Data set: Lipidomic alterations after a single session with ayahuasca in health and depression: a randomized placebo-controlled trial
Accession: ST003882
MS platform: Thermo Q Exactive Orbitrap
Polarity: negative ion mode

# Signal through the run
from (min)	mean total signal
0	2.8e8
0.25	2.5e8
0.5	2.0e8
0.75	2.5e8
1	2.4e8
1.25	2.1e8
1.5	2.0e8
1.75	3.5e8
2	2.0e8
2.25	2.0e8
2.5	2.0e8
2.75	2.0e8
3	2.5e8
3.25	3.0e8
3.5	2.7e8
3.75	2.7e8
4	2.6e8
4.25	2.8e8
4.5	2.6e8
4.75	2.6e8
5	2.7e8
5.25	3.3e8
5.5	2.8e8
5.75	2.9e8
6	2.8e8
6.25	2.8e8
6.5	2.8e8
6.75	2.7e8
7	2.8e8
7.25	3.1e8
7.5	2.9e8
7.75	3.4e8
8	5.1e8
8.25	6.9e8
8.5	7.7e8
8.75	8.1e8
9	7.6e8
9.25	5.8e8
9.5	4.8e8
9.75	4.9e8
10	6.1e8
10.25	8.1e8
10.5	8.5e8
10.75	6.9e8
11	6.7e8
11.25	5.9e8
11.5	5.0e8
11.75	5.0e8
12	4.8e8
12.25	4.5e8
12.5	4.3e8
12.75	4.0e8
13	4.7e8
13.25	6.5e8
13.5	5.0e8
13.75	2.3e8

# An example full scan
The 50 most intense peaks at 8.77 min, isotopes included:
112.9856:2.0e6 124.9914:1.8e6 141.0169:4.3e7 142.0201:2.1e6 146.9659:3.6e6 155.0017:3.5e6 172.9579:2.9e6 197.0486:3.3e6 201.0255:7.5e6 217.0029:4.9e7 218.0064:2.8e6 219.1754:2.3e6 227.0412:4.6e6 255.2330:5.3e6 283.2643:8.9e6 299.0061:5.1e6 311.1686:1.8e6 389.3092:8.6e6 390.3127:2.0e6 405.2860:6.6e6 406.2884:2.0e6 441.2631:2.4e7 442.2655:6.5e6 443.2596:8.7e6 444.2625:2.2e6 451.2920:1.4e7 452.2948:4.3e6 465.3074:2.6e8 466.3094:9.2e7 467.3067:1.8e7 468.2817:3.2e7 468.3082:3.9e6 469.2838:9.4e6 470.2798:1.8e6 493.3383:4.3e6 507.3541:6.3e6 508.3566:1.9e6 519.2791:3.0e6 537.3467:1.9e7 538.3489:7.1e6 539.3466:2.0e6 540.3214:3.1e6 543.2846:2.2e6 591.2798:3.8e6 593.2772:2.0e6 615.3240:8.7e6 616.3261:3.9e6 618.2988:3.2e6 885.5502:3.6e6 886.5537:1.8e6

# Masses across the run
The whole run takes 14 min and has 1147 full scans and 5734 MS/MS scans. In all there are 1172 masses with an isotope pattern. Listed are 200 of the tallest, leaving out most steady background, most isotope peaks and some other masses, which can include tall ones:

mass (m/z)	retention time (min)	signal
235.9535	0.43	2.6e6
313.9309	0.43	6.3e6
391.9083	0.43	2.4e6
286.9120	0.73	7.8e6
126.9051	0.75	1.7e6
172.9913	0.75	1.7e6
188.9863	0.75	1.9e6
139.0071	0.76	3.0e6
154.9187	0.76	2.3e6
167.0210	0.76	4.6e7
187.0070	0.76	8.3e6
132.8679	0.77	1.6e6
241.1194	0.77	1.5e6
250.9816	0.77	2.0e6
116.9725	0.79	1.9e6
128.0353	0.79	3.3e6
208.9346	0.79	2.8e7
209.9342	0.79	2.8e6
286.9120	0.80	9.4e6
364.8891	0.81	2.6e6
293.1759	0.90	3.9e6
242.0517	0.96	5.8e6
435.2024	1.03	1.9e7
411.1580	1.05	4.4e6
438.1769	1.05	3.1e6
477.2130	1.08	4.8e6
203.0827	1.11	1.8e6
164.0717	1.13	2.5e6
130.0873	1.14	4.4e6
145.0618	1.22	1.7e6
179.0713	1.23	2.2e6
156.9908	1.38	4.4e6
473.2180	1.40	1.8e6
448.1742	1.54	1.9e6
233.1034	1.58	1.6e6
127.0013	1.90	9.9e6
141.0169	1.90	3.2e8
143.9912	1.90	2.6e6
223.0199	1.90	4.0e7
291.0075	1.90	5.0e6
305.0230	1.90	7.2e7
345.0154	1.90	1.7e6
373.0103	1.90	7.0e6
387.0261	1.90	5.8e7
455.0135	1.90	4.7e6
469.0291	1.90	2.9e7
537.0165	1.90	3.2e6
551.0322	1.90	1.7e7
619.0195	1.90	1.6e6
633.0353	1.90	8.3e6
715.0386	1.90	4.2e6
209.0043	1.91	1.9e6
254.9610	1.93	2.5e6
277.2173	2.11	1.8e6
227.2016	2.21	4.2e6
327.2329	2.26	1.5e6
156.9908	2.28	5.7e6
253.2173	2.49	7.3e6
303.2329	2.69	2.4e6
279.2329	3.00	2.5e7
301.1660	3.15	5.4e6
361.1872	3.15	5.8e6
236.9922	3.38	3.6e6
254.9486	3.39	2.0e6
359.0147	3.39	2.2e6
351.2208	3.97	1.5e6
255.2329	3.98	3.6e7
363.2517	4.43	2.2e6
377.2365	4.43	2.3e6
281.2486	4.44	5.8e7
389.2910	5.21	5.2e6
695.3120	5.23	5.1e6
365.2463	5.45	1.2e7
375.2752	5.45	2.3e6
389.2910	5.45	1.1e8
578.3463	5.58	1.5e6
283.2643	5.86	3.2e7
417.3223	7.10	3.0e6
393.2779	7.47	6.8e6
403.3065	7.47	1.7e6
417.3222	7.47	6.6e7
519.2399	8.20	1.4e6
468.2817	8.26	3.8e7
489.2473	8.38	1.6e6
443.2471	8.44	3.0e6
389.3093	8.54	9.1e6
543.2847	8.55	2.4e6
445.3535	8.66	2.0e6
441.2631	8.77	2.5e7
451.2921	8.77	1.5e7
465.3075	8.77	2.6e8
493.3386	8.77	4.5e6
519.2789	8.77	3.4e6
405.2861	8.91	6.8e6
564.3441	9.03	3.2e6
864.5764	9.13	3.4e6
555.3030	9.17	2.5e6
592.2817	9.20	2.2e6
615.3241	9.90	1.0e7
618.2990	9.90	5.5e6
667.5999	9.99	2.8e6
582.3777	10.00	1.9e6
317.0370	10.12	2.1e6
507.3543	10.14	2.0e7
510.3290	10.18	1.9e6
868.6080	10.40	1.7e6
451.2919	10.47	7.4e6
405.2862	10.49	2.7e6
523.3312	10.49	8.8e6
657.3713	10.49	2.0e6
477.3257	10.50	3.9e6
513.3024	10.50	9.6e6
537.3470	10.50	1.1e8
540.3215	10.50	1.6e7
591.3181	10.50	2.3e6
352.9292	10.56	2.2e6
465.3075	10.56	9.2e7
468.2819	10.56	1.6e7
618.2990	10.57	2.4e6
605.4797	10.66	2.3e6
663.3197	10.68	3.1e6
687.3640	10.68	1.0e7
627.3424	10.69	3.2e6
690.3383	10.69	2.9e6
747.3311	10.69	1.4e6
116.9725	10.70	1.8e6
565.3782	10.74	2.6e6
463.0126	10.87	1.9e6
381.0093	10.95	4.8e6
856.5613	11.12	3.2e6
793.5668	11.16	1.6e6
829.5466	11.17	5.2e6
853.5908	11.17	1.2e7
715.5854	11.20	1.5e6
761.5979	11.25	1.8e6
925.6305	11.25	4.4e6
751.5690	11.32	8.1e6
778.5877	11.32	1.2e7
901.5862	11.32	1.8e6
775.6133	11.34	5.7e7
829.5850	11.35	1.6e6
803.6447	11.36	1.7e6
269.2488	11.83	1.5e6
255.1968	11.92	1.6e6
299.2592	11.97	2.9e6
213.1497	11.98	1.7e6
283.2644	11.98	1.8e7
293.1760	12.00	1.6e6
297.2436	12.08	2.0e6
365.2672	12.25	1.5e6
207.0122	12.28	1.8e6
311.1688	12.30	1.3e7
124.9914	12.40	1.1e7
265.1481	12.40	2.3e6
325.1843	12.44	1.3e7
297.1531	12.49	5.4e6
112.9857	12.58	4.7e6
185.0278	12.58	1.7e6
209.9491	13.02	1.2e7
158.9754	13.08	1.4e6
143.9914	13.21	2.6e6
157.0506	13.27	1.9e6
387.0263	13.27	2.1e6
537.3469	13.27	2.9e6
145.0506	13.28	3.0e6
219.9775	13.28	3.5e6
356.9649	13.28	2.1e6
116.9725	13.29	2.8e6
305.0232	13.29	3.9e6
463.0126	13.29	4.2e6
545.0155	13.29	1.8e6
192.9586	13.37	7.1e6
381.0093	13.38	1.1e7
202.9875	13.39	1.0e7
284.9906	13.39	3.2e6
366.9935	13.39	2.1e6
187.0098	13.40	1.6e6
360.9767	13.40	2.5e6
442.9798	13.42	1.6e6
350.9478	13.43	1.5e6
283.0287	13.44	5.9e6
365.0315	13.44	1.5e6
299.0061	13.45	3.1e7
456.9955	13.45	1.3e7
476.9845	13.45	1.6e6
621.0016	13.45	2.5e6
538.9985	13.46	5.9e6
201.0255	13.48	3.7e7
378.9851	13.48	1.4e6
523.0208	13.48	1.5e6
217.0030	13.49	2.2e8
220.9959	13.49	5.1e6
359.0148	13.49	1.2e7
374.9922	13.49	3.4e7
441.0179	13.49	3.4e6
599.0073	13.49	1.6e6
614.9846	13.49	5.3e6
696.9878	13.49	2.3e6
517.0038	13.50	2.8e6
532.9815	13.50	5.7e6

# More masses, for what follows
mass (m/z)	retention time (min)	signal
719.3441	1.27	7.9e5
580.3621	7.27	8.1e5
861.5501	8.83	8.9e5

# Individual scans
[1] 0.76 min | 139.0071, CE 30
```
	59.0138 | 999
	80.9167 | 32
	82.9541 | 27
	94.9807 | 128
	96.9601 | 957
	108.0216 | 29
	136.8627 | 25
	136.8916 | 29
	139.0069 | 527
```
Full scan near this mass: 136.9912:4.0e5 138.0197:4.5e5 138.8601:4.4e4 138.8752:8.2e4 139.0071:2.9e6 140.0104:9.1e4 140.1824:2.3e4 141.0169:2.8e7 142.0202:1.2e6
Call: Ion C3H7O4S-, likely [M-H]- of C3H8O4S; structure open. Confidence 0.90.
Peak assignments: 139.0069 = C3H7O4S- (precursor); 96.9601 = HO4S- (C3H6 lost); 94.9807 = CH3O3S- (C2H4O lost); 59.0138 = C2H3O2- (CH4O2S lost)

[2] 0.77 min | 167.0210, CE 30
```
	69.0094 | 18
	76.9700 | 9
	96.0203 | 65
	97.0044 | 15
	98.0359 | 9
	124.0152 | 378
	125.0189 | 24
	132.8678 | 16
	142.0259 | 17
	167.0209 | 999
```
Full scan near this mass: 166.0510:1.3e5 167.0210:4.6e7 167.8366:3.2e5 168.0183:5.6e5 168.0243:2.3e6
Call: Uric acid, C5H4N4O3, [M-H]-, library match (level 2). SMILES O=c1[nH]c(=O)c2[nH]c(=O)[nH]c2[nH]1 A positional isomer or stereoisomer could give the same spectrum.
Peak assignments: 167.0209 = C5H3N4O3- (precursor); 124.0152 = C4H2N3O2- (HNCO lost); 97.0044 = C3HN2O2- (C2H2N2O lost); 96.0203 = C3H2N3O- (C2HNO2 lost); 69.0094 = C2HN2O- (C3H2N2O2 lost)

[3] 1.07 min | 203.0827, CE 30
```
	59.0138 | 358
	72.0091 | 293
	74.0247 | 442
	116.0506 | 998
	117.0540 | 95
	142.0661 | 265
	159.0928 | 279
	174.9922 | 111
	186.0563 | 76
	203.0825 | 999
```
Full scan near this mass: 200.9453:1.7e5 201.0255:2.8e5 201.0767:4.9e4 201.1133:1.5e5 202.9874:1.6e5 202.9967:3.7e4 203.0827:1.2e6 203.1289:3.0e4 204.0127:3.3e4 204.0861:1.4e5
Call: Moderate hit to Tryptophan, NC(Cc1c[nH]c2ccccc12)C(=O)O; C11H12N2O2 as [M-H]-. The formula is firmer than the structure.
Peak assignments: 203.0825 = C11H11N2O2- (precursor); 186.0563 = C11H8NO2- (NH3 lost); 159.0928 = C10H11N2- (CO2 lost); 142.0661 = C10H8N- (CH3NO2 lost); 116.0506 = C8H6N- (C3H5NO2 lost); 74.0247 = C2H4NO2-; 72.0091 = C2H2NO2-

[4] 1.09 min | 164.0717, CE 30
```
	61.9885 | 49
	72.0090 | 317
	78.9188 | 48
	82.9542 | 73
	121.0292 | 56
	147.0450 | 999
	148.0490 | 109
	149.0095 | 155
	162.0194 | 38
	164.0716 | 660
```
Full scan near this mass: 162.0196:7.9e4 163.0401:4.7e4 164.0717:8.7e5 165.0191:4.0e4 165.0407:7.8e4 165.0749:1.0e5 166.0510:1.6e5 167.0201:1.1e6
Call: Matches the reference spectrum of Phenylalanine. Formula C9H11NO2, ion [M-H]-, structure NC(Cc1ccccc1)C(=O)O.
Peak assignments: 164.0716 = C9H10NO2- (precursor); 147.0450 = C9H7O2- (NH3 lost); 121.0292 = C7H5O2- (C2H5N lost); 72.0090 = C2H2NO2- (C7H8 lost)

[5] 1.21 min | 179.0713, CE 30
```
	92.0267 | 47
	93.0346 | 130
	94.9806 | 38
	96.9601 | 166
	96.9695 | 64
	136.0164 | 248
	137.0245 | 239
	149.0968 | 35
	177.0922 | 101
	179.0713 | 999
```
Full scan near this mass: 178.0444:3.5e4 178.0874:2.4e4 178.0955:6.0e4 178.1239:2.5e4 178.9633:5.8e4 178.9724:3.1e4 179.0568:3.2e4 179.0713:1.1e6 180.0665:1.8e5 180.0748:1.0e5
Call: [M-H]- of C10H12O3; a weak lead is Propylparaben, CCCOC(=O)c1ccc(O)cc1 or something close to it. Confidence 0.57.
Structure candidates for C10H12O3 [M-H]-, most likely first: 0.46 Propylparaben, CCCOC(=O)c1ccc(O)cc1; 0.29 Propyl 2-furanacrylate, CCCOC(=O)C=Cc1ccco1; 0.16 Isopropylparaben, CC(C)OC(=O)c1ccc(O)cc1; 0.09 none of these
Peak assignments: 179.0713 = C10H11O3- (precursor); 137.0245 = C7H5O3- (C3H6 lost); 136.0164 = C7H4O3-•; 93.0346 = C6H5O- (C4H6O2 lost); 92.0267 = C6H4O-•

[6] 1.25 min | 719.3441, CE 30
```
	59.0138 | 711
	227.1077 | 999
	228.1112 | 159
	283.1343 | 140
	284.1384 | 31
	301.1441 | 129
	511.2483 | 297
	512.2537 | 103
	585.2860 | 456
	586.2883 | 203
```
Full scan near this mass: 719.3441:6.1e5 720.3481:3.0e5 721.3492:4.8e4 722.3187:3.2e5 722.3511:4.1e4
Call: [M+CH3COO]- of C39H48O9; best candidate, uncertain: CC(C)(c1ccc(OCC(O)CO)cc1)c1ccc(OCC(O)COc2ccc(C(C)(C)c3ccc(OCC(O)CO)cc3)cc2)cc1. Confidence 0.56.
Structure candidates for C39H48O9 [M+CH3COO]-, most likely first: 0.56 CC(C)(c1ccc(OCC(O)CO)cc1)c1ccc(OCC(O)COc2ccc(C(C)(C)c3ccc(OCC(O)CO)cc3)cc2)cc1; 0.44 none of these
Peak assignments: 585.2860 = C36H41O7-; 511.2483 = C33H35O5-; 301.1441 = C18H21O4-; 283.1343 = C18H19O3-; 227.1077 = C15H15O2-; 59.0138 = C2H3O2-

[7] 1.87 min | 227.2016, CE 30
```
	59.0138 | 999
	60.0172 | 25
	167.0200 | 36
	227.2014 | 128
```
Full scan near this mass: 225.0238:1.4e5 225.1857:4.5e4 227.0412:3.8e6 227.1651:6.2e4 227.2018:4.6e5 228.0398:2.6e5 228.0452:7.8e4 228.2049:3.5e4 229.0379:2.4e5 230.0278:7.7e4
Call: Ion C14H27O2-, likely [M-H]- of C14H28O2; structure open. Confidence 0.98.
Structure candidates for C14H28O2 [M-H]-, most likely first: 0.45 Dodecyl acetate, CCCCCCCCCCCCOC(C)=O; 0.55 none of these
Peak assignments: 227.2014 = C14H27O2- (precursor); 59.0138 = C2H3O2-

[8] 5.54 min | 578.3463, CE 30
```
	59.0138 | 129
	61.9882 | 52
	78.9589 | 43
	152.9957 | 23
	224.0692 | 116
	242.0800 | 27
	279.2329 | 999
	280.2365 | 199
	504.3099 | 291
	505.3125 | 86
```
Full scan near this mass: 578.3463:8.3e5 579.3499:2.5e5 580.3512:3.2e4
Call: A weak lead: LPC 18:2, C26H50NO7P, [M+CH3COO]-. Confidence 0.50.
Peak assignments: 504.3099 = C25H47NO7P- (C3H6O2 lost); 279.2329 = C18H31O2-; 224.0692 = C7H15NO5P-; 78.9589 = O3P-; 59.0138 = C2H3O2-

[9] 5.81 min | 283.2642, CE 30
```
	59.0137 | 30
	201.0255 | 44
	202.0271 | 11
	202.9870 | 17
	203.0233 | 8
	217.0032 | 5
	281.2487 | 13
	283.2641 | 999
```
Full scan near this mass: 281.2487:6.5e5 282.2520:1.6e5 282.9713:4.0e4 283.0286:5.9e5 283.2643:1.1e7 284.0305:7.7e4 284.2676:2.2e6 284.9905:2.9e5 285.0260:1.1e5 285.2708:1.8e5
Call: Ion C18H35O2-, likely [M-H]- of C18H36O2; structure open.

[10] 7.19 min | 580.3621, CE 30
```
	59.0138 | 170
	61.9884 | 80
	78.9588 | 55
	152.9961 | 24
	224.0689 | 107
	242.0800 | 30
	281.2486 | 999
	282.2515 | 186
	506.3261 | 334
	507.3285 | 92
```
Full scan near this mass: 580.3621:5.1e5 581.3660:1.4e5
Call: A weak lead: LPC 18:1, C26H52NO7P, [M+CH3COO]-. Confidence 0.58.
Peak assignments: 506.3261 = C25H49NO7P- (C3H6O2 lost); 281.2486 = C18H33O2-; 224.0689 = C7H15NO5P-; 78.9588 = O3P-; 59.0138 = C2H3O2-

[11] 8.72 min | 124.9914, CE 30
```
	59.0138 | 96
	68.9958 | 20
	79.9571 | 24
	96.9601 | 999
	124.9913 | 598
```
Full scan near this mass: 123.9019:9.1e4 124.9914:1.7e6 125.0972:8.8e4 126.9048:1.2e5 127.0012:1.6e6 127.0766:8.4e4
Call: [M-H]- of C2H6O4S, probably Ethyl sulfate, CCOS(=O)(=O)O. Confidence 0.88.
Structure candidates for C2H6O4S [M-H]-, most likely first: 0.88 Ethyl sulfate, CCOS(=O)(=O)O; 0.12 none of these
Peak assignments: 124.9913 = C2H5O4S- (precursor); 96.9601 = HO4S- hydrogen sulfate; 59.0138 = C2H3O2- (H2O2S lost)

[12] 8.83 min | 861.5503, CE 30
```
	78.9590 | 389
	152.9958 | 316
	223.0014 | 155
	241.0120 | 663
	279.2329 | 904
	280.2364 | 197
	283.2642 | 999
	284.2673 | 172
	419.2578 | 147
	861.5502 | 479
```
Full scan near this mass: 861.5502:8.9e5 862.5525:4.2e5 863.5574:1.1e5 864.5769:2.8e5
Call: The fragments point to phosphatidylinositol: PI 18:0_18:2, C45H83O13P, [M-H]-.
Peak assignments: 861.5502 = C45H82O13P- (precursor); 419.2578 = C21H40O6P-; 283.2642 = C18H35O2-; 279.2329 = C18H31O2-; 241.0120 = C6H10O8P-; 223.0014 = C6H8O7P-; 152.9958 = C3H6O5P-; 78.9590 = O3P-

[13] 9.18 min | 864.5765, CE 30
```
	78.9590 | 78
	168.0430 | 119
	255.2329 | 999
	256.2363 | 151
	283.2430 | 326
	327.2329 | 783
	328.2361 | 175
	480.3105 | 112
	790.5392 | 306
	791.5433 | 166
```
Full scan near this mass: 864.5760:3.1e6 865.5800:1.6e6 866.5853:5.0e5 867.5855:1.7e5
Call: Fragments are those of a phosphatidylcholine. Mass fits PC 16:0_22:6, C46H80NO8P, as [M+CH3COO]-.
Peak assignments: 790.5392 = C45H77NO8P- (C3H6O2 lost); 327.2329 = C22H31O2-; 283.2430 = C21H31-; 255.2329 = C16H31O2-; 168.0430 = C4H11NO4P-; 78.9590 = O3P-

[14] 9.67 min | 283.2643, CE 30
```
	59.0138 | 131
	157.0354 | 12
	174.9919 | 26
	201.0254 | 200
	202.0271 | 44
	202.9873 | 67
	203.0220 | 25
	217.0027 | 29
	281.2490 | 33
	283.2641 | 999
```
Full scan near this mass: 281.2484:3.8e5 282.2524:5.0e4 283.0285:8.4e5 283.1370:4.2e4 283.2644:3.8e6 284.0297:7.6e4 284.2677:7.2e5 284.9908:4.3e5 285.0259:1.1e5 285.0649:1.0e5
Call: Ion C18H35O2-, likely [M-H]- of C18H36O2; structure open.

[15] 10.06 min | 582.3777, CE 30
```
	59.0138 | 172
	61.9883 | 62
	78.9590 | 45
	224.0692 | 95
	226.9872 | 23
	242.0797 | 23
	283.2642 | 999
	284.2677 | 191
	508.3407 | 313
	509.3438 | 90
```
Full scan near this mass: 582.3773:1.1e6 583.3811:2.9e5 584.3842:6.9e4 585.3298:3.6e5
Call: C26H54NO7P, seen as [M+CH3COO]-: LPC 18:0.
Peak assignments: 508.3407 = C25H51NO7P- (C3H6O2 lost); 283.2642 = C18H35O2-; 242.0797 = C7H17NO6P-; 224.0692 = C7H15NO5P-; 78.9590 = O3P-

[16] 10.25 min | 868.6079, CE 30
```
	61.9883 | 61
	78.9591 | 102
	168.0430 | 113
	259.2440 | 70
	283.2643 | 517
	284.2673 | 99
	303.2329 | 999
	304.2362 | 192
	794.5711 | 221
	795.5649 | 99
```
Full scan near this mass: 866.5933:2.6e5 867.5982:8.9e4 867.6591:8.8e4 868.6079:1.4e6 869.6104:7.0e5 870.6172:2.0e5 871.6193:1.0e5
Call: Level 3: PC 18:0_20:4 | C46H84NO8P | [M+CH3COO]-. Double-bond positions are not determined.
Peak assignments: 794.5711 = C45H81NO8P- (C3H6O2 lost); 303.2329 = C20H31O2-; 283.2643 = C18H35O2-; 259.2440 = C19H31-; 168.0430 = C4H11NO4P-; 78.9591 = O3P-

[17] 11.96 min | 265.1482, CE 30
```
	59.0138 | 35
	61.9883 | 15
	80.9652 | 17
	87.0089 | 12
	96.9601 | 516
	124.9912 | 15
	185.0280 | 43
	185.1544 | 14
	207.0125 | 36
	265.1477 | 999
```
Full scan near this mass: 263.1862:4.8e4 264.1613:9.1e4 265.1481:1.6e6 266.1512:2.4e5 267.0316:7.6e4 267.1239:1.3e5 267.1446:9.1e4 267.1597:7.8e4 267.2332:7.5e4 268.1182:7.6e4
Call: [M-H]- of C12H26O4S; a weak lead is Dodecyl sulfate, CCCCCCCCCCCCOS(=O)(=O)O or something close to it. Confidence 0.65.
Peak assignments: 265.1477 = C12H25O4S- (precursor); 96.9601 = HO4S-; 59.0138 = C2H3O2-

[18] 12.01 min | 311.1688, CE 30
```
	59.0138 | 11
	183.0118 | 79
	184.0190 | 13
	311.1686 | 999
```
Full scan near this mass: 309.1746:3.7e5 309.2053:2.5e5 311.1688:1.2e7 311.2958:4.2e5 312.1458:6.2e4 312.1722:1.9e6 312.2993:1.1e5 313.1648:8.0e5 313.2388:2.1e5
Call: Ion C17H27O3S-, likely [M-H]- of C17H28O3S; structure open. Confidence 0.97.
Structure candidates for C17H28O3S [M-H]-, most likely first: 0.13 4-undecan-3-ylbenzenesulfonic acid, CCCCCCCCC(CC)c1ccc(S(=O)(=O)O)cc1; 0.11 4-undecan-6-ylbenzenesulfonic acid, CCCCCC(CCCCC)c1ccc(S(=O)(=O)O)cc1; 0.07 C11-LAS, CCCCCCC(CCCC)c1ccc(S(=O)(=O)O)cc1; 0.07 4-undecan-2-ylbenzenesulfonic acid, CCCCCCCCCC(C)c1ccc(S(=O)(=O)O)cc1; 0.62 none of these
Peak assignments: 311.1686 = C17H27O3S- (precursor); 184.0190 = C8H8O3S-•; 183.0118 = C8H7O3S-; 59.0138 = C2H3O2-

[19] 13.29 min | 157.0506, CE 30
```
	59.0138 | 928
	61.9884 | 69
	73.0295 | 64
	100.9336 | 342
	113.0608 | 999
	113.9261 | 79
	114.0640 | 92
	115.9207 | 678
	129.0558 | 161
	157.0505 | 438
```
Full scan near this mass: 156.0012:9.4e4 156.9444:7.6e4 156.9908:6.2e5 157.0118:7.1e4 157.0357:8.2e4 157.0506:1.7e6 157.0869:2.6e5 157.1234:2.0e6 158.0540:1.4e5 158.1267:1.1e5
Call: Ion C7H9O4-, likely [M-H]- of C7H10O4; structure open. Confidence 0.81. The spectrum may be mixed.
Peak assignments: 157.0505 = C7H9O4- (precursor); 129.0558 = C6H9O3- (CO lost); 113.0608 = C6H9O2- (CO2 lost); 73.0295 = C3H5O2- (C4H4O2 lost); 59.0138 = C2H3O2- (C5H6O2 lost)

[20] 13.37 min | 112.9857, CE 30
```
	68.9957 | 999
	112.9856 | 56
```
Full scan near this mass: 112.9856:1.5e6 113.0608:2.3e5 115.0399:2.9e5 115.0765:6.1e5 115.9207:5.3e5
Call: Ion C2F3O2-, likely [M-H]- of C2HF3O2; structure open. Confidence 0.92. Class: Carboxylic acids and derivatives. A better scan would help confirm this.
Structure candidates for C2HF3O2 [M-H]-, most likely first: 0.48 Trifluoroacetic acid, O=C(O)C(F)(F)F; 0.09 2,2-difluoro-2-hydroxyacetyl fluoride, O=C(F)C(O)(F)F; 0.04 difluoromethyl carbonofluoridate, O=C(F)OC(F)F; 0.39 none of these
Peak assignments: 112.9856 = C2F3O2- (precursor); 68.9957 = CF3- (CO2 lost)

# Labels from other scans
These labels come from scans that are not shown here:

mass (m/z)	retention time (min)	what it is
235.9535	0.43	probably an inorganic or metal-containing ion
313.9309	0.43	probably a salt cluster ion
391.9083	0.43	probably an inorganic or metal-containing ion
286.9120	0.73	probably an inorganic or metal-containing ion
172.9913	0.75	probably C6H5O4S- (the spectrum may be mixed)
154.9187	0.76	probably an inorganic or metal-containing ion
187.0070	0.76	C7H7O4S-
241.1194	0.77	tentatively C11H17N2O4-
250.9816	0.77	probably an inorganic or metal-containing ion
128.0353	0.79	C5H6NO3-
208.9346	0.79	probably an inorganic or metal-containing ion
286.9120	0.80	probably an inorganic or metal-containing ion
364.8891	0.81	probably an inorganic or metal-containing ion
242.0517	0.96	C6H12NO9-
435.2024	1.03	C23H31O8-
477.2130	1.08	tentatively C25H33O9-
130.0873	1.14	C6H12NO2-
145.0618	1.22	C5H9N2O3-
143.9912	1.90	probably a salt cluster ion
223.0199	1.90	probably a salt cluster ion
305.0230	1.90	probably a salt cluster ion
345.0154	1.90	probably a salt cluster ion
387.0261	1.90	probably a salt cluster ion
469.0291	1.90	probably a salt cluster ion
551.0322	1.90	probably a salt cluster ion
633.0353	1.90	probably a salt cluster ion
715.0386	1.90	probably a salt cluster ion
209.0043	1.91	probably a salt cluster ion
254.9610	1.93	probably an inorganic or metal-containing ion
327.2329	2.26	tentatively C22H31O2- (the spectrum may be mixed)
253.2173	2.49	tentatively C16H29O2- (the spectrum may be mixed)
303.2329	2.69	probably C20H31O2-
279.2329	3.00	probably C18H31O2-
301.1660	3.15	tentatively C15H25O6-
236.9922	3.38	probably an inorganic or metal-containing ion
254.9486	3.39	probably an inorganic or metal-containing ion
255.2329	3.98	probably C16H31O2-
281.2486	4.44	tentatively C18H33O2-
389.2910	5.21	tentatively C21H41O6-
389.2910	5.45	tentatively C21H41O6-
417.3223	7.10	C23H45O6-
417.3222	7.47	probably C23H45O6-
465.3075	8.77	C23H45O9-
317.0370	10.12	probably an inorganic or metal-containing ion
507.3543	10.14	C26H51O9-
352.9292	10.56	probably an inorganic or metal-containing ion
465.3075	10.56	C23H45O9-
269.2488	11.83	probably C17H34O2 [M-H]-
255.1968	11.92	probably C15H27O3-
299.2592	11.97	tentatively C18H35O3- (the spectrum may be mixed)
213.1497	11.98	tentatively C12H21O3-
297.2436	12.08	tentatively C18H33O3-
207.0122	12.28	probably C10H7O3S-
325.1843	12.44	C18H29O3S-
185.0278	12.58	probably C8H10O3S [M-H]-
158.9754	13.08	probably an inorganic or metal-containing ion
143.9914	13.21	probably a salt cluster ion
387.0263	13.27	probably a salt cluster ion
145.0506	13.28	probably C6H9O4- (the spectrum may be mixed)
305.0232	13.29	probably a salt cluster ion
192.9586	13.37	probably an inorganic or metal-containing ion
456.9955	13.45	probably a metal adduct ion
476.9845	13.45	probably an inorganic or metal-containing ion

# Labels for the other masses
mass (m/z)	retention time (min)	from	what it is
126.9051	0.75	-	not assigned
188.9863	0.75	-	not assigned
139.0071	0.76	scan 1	probably C3H8O4S [M-H]-
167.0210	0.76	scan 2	putatively Uric acid, C5H4N4O3 [M-H]-
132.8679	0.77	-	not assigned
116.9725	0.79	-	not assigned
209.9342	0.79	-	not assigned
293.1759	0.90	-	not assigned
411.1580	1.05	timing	probably [M+Cl]- of the molecule that gives 435.2024 (C21H28O6)
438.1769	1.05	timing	probably [M+NO3]- of the molecule that gives 435.2024 (C21H28O6)
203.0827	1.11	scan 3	tentatively Tryptophan or an isomer, C11H12N2O2 [M-H]-
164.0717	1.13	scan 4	putatively Phenylalanine, C9H11NO2 [M-H]-
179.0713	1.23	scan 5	tentatively Propylparaben or an isomer, C10H12O3 [M-H]-
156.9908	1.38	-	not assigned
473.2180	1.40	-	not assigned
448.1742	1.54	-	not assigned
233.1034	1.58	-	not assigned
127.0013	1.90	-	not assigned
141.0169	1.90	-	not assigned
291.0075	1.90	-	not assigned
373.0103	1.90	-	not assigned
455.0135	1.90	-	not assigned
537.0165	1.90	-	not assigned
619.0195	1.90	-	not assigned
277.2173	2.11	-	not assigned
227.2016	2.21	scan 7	probably C14H28O2 [M-H]-
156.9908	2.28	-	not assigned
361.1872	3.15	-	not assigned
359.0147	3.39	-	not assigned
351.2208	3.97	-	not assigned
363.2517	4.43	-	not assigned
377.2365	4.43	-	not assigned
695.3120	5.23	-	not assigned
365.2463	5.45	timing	probably [M+Cl]- of the molecule that gives 389.2910 (tentatively C19H38O4)
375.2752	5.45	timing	probably [M+HCOO]- of the molecule that gives 389.2910 (tentatively C19H38O4)
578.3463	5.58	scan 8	tentatively LPC 18:2, C26H50NO7P [M+CH3COO]-
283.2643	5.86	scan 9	probably C18H36O2 [M-H]-
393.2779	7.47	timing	probably [M+Cl]- of the molecule that gives 417.3222 (C21H42O4)
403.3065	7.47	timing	probably [M+HCOO]- of the molecule that gives 417.3222 (C21H42O4)
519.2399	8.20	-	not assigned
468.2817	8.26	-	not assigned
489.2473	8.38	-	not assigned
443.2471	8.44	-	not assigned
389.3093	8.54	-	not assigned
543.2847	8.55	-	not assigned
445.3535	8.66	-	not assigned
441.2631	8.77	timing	probably [M+Cl]- of the molecule that gives 465.3075 (C21H42O7)
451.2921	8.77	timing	probably [M+HCOO]- of the molecule that gives 465.3075 (C21H42O7)
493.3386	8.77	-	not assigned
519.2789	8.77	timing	probably [M+CF3COO]- of the molecule that gives 465.3075 (C21H42O7)
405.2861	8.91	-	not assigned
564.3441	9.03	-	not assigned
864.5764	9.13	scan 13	PC 16:0_22:6, C46H80NO8P [M+CH3COO]-
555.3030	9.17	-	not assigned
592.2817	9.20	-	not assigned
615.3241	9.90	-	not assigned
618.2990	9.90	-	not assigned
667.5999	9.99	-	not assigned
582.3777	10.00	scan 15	putatively LPC 18:0, C26H54NO7P [M+CH3COO]-
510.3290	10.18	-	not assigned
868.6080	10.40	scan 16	PC 18:0_20:4, C46H84NO8P [M+CH3COO]-
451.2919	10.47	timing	probably [M+HCOO]- of the molecule that gives 465.3075 (C21H42O7)
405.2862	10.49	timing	probably [M-H]- of the molecule that gives 465.3075 (C21H42O7)
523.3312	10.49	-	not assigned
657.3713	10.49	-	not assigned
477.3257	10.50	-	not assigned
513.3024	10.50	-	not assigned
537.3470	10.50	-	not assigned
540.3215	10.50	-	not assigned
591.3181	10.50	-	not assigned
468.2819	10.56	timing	probably [M+NO3]- of the molecule that gives 465.3075 (C21H42O7)
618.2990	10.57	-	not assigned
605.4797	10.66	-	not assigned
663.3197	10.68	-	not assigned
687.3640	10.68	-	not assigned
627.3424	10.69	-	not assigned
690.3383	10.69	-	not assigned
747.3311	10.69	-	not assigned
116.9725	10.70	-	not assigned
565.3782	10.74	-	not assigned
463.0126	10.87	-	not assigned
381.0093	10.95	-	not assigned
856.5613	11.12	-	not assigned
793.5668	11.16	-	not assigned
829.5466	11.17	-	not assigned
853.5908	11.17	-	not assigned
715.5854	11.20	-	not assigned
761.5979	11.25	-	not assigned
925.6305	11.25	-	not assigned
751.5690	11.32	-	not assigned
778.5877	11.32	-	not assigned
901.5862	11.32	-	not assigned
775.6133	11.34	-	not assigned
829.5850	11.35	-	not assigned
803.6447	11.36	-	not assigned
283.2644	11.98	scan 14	probably C18H36O2 [M-H]-
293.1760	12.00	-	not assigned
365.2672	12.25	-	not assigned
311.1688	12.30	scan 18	probably C17H28O3S [M-H]-
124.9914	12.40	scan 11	likely Ethyl sulfate, C2H6O4S [M-H]-
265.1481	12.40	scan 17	tentatively Dodecyl sulfate or an isomer, C12H26O4S [M-H]-, usually a lab contaminant
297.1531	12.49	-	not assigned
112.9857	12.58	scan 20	probably C2HF3O2 [M-H]-
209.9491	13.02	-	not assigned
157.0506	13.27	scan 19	probably C7H10O4 [M-H]- (the spectrum may be mixed)
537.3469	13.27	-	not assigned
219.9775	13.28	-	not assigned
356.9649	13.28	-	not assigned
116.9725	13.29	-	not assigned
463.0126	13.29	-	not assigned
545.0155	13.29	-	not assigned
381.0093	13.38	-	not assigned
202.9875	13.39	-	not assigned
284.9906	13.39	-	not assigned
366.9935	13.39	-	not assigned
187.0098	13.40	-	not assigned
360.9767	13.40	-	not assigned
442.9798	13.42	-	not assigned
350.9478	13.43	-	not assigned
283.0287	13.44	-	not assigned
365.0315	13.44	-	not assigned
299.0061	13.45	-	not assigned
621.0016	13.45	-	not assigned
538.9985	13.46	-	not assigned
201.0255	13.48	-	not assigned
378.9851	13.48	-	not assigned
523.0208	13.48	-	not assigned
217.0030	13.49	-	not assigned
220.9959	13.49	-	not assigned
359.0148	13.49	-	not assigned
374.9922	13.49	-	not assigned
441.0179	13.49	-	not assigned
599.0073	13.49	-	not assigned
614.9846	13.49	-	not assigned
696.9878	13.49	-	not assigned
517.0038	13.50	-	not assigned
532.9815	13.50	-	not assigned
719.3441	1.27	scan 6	tentatively CC(C)(c1ccc(OCC(O)CO)cc1)c1ccc(OCC(O)COc2ccc(C(C)(C)c3ccc(OCC(O)CO)cc3)cc2)cc1, C39H48O9 [M+CH3COO]-, usually a lab contaminant
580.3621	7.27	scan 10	tentatively LPC 18:1, C26H52NO7P [M+CH3COO]-
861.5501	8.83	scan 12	PI 18:0_18:2, C45H83O13P [M-H]-

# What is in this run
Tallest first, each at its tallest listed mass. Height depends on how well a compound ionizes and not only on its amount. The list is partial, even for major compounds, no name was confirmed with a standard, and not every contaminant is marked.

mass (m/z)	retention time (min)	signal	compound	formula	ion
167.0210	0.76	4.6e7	putatively Uric acid	C5H4N4O3	[M-H]-
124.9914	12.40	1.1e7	likely Ethyl sulfate	C2H6O4S	[M-H]-
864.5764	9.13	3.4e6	PC 16:0_22:6	C46H80NO8P	[M+CH3COO]-
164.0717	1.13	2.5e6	putatively Phenylalanine	C9H11NO2	[M-H]-
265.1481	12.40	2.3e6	tentatively Dodecyl sulfate or an isomer, usually a lab contaminant	C12H26O4S	[M-H]-
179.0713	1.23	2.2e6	tentatively Propylparaben or an isomer	C10H12O3	[M-H]-
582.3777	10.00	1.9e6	putatively LPC 18:0	C26H54NO7P	[M+CH3COO]-
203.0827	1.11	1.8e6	tentatively Tryptophan or an isomer	C11H12N2O2	[M-H]-
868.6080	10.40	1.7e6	PC 18:0_20:4	C46H84NO8P	[M+CH3COO]-
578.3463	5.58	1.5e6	tentatively LPC 18:2	C26H50NO7P	[M+CH3COO]-
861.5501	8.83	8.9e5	PI 18:0_18:2	C45H83O13P	[M-H]-
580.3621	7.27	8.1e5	tentatively LPC 18:1	C26H52NO7P	[M+CH3COO]-
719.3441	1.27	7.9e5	tentatively CC(C)(c1ccc(OCC(O)CO)cc1)c1ccc(OCC(O)COc2ccc(C(C)(C)c3ccc(OCC(O)CO)cc3)cc2)cc1, usually a lab contaminant	C39H48O9	[M+CH3COO]-